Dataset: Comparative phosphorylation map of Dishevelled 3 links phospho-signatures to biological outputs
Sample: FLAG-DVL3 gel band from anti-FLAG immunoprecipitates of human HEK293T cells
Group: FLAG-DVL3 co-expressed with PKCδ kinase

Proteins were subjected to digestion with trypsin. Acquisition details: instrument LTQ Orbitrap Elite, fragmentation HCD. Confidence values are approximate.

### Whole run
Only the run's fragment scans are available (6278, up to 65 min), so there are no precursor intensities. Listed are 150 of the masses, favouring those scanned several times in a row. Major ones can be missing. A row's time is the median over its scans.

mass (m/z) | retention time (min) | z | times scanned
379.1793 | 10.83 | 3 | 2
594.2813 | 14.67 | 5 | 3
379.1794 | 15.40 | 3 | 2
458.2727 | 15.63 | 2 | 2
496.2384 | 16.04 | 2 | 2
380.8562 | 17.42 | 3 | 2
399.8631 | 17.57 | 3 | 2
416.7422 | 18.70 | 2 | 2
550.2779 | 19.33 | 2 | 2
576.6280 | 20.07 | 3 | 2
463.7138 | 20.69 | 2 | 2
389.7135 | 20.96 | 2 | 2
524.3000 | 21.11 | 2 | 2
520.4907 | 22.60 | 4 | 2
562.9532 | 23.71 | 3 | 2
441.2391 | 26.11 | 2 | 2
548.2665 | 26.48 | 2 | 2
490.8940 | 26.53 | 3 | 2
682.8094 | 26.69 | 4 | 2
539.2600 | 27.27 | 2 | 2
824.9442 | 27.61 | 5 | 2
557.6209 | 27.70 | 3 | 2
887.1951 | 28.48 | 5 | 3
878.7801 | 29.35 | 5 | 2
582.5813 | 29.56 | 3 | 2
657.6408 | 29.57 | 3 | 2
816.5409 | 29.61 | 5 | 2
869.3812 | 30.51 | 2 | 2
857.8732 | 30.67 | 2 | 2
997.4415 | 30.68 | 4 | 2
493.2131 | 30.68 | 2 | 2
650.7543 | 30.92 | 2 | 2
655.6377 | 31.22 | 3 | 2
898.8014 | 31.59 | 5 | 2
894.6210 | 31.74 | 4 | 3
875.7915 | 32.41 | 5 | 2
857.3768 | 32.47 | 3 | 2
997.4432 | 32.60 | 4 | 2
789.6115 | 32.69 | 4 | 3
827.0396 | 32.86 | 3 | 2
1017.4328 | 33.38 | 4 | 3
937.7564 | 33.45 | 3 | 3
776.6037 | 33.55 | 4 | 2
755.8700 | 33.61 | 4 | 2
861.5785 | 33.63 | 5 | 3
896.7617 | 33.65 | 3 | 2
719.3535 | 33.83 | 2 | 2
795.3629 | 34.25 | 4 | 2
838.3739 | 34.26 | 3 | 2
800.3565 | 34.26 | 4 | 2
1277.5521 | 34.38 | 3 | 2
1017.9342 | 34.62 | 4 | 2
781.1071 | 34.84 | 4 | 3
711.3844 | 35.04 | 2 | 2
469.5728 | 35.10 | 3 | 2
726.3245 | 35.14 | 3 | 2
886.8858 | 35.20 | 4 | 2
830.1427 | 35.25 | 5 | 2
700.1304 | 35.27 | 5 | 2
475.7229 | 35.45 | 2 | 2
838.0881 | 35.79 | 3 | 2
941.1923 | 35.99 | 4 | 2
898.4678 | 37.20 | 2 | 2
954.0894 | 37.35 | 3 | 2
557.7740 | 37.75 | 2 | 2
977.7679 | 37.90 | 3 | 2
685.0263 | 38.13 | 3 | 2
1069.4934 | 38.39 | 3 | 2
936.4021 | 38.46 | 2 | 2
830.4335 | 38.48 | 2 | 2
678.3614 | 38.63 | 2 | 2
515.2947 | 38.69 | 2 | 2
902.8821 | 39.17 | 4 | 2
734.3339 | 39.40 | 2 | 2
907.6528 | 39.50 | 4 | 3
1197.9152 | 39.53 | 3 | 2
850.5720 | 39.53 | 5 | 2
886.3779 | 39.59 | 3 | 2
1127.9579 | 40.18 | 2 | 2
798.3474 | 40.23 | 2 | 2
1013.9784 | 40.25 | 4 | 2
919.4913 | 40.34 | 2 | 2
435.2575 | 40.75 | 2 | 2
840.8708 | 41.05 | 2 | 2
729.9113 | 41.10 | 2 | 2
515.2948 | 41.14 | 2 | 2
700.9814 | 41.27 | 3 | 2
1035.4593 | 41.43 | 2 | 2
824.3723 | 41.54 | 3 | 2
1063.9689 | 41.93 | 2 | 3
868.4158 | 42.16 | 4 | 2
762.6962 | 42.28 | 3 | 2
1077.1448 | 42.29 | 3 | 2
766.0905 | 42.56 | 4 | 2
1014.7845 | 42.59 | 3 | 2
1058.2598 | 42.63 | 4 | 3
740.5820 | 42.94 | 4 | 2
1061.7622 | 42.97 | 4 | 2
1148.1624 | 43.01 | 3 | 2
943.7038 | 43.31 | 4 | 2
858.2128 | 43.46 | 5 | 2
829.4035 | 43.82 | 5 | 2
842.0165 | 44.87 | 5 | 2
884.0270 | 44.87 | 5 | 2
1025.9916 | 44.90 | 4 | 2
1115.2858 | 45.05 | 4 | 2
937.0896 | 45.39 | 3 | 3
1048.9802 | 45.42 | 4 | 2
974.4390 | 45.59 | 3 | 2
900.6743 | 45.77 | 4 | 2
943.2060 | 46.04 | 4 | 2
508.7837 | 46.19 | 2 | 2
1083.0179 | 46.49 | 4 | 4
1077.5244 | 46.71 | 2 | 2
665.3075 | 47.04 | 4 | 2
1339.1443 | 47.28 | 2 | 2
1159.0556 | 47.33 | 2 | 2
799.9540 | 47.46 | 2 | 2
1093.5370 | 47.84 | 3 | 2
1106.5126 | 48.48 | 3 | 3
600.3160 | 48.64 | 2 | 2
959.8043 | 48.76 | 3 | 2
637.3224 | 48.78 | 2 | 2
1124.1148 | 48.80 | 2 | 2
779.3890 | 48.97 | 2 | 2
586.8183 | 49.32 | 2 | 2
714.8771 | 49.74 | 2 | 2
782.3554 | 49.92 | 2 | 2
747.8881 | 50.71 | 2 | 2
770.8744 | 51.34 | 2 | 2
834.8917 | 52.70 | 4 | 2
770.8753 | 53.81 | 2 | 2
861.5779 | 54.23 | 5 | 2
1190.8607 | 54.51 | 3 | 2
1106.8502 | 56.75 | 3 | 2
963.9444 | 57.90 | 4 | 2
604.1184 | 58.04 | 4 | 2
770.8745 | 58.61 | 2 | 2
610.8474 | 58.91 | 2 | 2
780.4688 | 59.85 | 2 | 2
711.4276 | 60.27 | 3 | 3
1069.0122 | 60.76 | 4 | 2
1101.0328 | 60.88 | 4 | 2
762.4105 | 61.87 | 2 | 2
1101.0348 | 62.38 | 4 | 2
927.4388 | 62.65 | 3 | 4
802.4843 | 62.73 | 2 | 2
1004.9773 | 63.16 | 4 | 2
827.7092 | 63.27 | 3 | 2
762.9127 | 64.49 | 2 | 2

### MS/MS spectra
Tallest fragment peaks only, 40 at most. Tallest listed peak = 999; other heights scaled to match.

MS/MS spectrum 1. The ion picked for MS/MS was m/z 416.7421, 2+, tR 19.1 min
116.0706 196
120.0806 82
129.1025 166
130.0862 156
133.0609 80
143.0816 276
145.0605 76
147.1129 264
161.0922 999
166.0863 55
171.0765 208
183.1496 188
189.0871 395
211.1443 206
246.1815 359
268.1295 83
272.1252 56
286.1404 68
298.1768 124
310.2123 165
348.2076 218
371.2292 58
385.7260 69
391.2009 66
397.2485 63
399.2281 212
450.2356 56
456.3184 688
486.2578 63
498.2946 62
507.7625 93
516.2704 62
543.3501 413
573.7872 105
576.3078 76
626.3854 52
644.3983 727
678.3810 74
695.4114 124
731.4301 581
Candidates, best first:
- TSTSPIVK [0.99]
Labelled peaks: 161.09 a2 | 644.40 y6 | 456.32 y4 | 731.43 y7 | 543.35 y5 | 189.09 b2 | 246.18 y2 | 147.11 y1 | 171.08 b2-H2O | 211.14 internal PI | 183.15 internal PI-CO | 129.10 y1-H2O | 310.21 internal PIV | 130.09 y1-NH3 | 298.18 internal SPI | 268.13 internal TSP-H2O | 286.14 internal TSP | 272.13 b3-H2O | 626.39 y6-H2O

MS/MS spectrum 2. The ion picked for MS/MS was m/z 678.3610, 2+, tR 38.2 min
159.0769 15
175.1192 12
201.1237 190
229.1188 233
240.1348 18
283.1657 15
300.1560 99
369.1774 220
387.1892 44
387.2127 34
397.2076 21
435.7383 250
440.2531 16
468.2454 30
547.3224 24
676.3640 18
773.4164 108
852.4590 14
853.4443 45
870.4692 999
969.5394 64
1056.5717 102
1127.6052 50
Candidates, best first:
- DLASVPPELTASR [0.99]
Protein: Segment polarity protein dishevelled homolog DVL-3 (DVL3, Q92997)
Labelled peaks: 870.47 y8 | 435.74 y8++ | 229.12 b2 | 369.18 b4-H2O | 201.12 a2 | 773.42 y7 | 1056.57 y10 | 300.16 b3 | 969.54 y9 | 1127.61 y11 | 853.44 y8-NH3 | 387.19 b4 | 387.21 y7++ | 468.25 b5-H2O | 547.32 y5 | 676.36 y6 | 159.08 internal AS | 852.46 y8-H2O | 175.12 y1

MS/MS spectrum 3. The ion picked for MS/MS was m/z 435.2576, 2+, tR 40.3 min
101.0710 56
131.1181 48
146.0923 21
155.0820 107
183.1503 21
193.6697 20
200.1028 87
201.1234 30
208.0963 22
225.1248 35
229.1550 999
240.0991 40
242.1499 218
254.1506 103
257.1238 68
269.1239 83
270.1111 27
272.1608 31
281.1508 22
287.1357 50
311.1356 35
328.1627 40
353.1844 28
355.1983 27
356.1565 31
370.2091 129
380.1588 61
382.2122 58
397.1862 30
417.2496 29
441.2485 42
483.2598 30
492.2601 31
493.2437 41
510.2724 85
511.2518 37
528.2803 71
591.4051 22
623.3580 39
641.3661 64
Candidates, best first:
- LQQASLPL [0.98]
Protein: Chymotrypsinogen A (P00766, Bos taurus), a common contaminant
Labelled peaks: 229.16 y2 | 242.15 b2 | 370.21 b3 | 254.15 internal ASL-H2O | 200.10 internal QA | 510.27 b5-H2O | 269.12 internal QAS-H2O | 528.28 b5 | 257.12 internal QQ | 641.37 b6 | 101.07 imm(Q) | 287.14 internal QAS | 441.25 b4 | 328.16 internal QQA | 623.36 b6-H2O | 511.25 b5-NH3 | 225.12 b2-NH3 | 272.16 internal ASL | 201.12 internal SL | 353.18 b3-NH3

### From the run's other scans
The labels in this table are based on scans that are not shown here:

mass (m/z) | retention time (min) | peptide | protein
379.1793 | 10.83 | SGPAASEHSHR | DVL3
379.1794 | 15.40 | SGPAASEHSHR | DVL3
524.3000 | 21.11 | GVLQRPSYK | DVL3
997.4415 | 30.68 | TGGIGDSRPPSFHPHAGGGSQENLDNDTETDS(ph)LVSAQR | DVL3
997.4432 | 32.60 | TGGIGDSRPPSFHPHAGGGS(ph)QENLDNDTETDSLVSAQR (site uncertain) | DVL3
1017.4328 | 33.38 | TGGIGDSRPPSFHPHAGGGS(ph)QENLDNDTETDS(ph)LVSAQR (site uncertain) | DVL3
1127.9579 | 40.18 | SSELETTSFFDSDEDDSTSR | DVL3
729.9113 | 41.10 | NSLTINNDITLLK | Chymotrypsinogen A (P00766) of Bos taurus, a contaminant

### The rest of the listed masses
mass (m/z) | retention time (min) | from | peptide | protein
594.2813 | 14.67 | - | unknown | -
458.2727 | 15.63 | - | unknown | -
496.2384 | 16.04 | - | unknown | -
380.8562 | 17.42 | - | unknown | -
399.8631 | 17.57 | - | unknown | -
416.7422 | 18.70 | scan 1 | TSTSPIVK | -
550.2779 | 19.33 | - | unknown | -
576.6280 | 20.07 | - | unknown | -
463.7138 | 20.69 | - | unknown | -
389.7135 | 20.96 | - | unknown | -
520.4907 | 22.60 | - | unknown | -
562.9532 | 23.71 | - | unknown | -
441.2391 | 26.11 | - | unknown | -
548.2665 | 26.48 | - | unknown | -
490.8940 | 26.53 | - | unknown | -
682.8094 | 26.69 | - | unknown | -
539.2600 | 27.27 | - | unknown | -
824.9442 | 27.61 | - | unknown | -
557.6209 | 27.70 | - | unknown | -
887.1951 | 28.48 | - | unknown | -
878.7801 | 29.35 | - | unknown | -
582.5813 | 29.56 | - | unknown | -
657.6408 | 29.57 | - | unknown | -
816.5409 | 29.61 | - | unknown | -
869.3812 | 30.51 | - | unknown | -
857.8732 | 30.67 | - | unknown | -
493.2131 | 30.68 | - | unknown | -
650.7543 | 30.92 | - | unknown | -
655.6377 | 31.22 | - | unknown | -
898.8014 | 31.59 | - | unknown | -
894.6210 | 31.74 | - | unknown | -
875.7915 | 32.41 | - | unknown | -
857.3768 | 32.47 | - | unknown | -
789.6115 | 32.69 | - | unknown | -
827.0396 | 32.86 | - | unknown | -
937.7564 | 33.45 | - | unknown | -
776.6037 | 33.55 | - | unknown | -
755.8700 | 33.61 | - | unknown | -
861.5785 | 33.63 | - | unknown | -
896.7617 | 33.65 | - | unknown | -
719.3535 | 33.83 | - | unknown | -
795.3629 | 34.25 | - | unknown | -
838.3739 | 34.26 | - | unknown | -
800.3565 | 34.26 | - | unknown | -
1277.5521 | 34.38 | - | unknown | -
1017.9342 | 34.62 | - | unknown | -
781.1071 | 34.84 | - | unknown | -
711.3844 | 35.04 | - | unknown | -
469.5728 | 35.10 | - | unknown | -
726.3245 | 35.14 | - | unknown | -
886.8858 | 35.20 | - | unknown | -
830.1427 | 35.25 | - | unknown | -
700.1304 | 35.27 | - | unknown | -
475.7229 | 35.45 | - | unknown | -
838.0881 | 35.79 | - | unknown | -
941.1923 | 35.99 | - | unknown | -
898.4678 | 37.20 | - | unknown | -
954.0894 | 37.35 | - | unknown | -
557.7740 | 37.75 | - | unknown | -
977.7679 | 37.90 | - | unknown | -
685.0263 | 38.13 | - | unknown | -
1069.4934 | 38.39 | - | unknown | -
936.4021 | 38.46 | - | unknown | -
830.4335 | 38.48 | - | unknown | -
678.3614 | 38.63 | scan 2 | DLASVPPELTASR | DVL3
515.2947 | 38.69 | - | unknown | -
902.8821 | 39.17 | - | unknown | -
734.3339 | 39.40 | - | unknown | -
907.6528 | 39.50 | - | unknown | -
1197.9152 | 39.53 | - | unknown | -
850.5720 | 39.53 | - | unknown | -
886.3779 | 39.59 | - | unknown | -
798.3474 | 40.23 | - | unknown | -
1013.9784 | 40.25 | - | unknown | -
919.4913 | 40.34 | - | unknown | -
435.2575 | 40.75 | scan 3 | LQQASLPL | Chymotrypsinogen A (P00766) of Bos taurus, a contaminant
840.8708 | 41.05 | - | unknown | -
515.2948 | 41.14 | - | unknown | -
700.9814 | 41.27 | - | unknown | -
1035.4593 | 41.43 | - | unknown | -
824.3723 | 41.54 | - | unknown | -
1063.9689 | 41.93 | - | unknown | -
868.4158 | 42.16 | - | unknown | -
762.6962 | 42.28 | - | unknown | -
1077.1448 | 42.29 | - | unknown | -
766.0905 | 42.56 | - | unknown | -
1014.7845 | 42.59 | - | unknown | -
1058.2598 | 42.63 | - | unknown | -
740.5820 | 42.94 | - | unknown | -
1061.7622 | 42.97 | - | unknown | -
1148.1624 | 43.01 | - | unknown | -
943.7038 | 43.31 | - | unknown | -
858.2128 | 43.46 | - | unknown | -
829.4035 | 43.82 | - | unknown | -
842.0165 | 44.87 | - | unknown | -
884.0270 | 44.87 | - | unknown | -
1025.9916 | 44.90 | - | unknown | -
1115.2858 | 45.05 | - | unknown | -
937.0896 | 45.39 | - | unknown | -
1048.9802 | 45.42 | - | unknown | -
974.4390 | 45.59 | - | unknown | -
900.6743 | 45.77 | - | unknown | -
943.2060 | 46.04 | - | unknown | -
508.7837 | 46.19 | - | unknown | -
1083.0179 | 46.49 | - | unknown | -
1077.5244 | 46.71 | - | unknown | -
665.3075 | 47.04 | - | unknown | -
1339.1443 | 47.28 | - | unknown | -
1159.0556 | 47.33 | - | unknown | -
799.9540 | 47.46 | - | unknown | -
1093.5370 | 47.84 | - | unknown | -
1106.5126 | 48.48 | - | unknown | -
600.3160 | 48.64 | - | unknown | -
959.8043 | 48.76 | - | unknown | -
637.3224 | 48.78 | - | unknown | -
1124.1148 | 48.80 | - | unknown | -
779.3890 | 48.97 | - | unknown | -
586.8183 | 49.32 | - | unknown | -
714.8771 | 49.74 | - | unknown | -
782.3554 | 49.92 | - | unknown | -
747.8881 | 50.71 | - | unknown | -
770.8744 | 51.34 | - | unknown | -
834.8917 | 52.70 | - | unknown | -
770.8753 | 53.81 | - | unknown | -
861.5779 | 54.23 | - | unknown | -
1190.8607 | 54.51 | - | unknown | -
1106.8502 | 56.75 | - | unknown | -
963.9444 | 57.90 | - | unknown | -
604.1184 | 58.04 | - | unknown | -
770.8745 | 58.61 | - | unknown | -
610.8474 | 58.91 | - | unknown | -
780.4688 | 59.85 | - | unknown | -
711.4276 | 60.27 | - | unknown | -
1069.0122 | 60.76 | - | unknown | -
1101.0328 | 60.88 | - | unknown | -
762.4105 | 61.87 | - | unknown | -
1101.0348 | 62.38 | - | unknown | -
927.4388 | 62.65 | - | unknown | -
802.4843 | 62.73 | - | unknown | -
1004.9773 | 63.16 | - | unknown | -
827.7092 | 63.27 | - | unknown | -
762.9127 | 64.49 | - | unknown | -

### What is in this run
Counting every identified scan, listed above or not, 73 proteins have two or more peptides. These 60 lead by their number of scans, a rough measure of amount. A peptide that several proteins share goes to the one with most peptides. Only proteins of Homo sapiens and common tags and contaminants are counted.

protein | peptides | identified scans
Segment polarity protein dishevelled homolog DVL-3 (DVL3, Q92997) | 75 | 133
Protein kinase C delta type (PRKCD, Q05655) | 29 | 31
Heat shock protein HSP 90-beta (HSP90AB1, P08238) | 23 | 24
N-alpha-acetyltransferase 15, NatA auxiliary subunit (NAA15, Q9BXJ9) | 21 | 21
Keratin, type II cytoskeletal 1 (KRT1, P04264), a common contaminant | 21 | 21
Chymotrypsinogen A (P00766, Bos taurus), a common contaminant | 15 | 19
C-1-tetrahydrofolate synthase, cytoplasmic (MTHFD1, P11586) | 17 | 18
Transcription intermediary factor 1-beta (TRIM28, Q13263) | 17 | 17
Green fluorescent protein (GFP, P42212, Aequorea victoria) | 17 | 17
RNA cytosine C(5)-methyltransferase NSUN2 (NSUN2, Q08J23) | 16 | 16
Trypsin (P00761, Sus scrofa), a common contaminant | 14 | 16
ATP-citrate synthase (ACLY, P53396) | 15 | 15
Nucleolar RNA helicase 2 (DDX21, Q9NR30) | 15 | 15
Keratin, type I cytoskeletal 10 (KRT10, P13645), a common contaminant | 15 | 15
DNA replication licensing factor MCM5 (MCM5, P33992) | 15 | 15
Heterogeneous nuclear ribonucleoprotein U (HNRNPU, Q00839) | 12 | 12
Kinesin-like protein KIF2A (KIF2A, O00139) | 12 | 12
DNA replication licensing factor MCM7 (MCM7, P33993) | 12 | 12
Keratin, type I cytoskeletal 9 (KRT9, P35527), a common contaminant | 11 | 12
Segment polarity protein dishevelled homolog DVL-2 (DVL2, O14641) | 11 | 12
116 kDa U5 small nuclear ribonucleoprotein component (EFTUD2, Q15029) | 11 | 11
Heterogeneous nuclear ribonucleoprotein U-like protein 1 (HNRNPUL1, Q9BUJ2) | 10 | 10
X-ray repair cross-complementing protein 5 (XRCC5, P13010) | 10 | 10
DNA replication licensing factor MCM3 (MCM3, P25205) | 9 | 9
Double-stranded RNA-specific adenosine deaminase (ADAR, P55265) | 9 | 9
ATP-dependent 6-phosphofructokinase, platelet type (PFKP, Q01813) | 8 | 8
Elongation factor 2 (EEF2, P13639) | 8 | 8
DNA replication licensing factor MCM6 (MCM6, Q14566) | 8 | 8
Matrin-3 (MATR3, P43243) | 6 | 8
DnaJ homolog subfamily C member 10 (DNAJC10, Q8IXB1) | 7 | 7
Coatomer subunit beta' (COPB2, P35606) | 7 | 7
Ribonucleoside-diphosphate reductase large subunit (RRM1, P23921) | 7 | 7
DNA replication licensing factor MCM4 (MCM4, P33991) | 7 | 7
Keratin, type II cytoskeletal 2 epidermal (KRT2, P35908), a common contaminant | 7 | 7
ATP-dependent RNA helicase DHX15 (DHX15, O43143) | 6 | 6
Dermcidin (DCD, P81605), a common contaminant | 6 | 6
Threonine--tRNA ligase 1, cytoplasmic (TARS1, P26639) | 6 | 6
Heat shock protein HSP 90-alpha (HSP90AA1, P07900) | 5 | 5
AP-2 complex subunit beta (AP2B1, P63010) | 5 | 5
Delta-1-pyrroline-5-carboxylate synthase (ALDH18A1, P54886) | 5 | 5
Glycogen phosphorylase, liver form (PYGL, P06737) | 5 | 5
Serine protease 1 (PRSS1, P00760, Bos taurus), a common contaminant | 5 | 5
A-kinase anchor protein 8-like (AKAP8L, Q9ULX6) | 4 | 4
Pre-mRNA-processing factor 6 (PRPF6, O94906) | 4 | 4
Eukaryotic translation initiation factor 3 subunit C (EIF3C, Q99613) (or a close relative) | 4 | 4
RNA-binding protein EWS (EWSR1, Q01844) | 4 | 4
ATP-dependent RNA helicase DDX1 (DDX1, Q92499) | 4 | 4
U4/U6 small nuclear ribonucleoprotein Prp3 (PRPF3, O43395) | 4 | 4
Sodium/potassium-transporting ATPase subunit alpha-1 (ATP1A1, P05023) (or a close relative) | 3 | 3
AP-2 complex subunit alpha-2 (AP2A2, O94973) | 3 | 3
Keratin, type II cytoskeletal 6A (KRT6A, P02538), a common contaminant | 3 | 3
Cell division cycle 5-like protein (CDC5L, Q99459) | 3 | 3
Ubiquitin-ribosomal protein eL40 fusion protein (UBA52, P62987) (or a close relative) | 3 | 3
Keratin, type I cytoskeletal 14 (KRT14, P02533), a common contaminant | 3 | 3
Protein transport protein Sec24C (SEC24C, P53992) | 3 | 3
Staphylococcal nuclease domain-containing protein 1 (SND1, Q7KZF4) | 3 | 3
WD repeat-containing protein 70 (WDR70, Q9NW82) | 3 | 3
Albumin (ALB, P02769, Bos taurus), a common contaminant | 3 | 3
Methionine--tRNA ligase, cytoplasmic (MARS1, P56192) | 2 | 2
Neutral alpha-glucosidase AB (GANAB, Q14697) | 2 | 2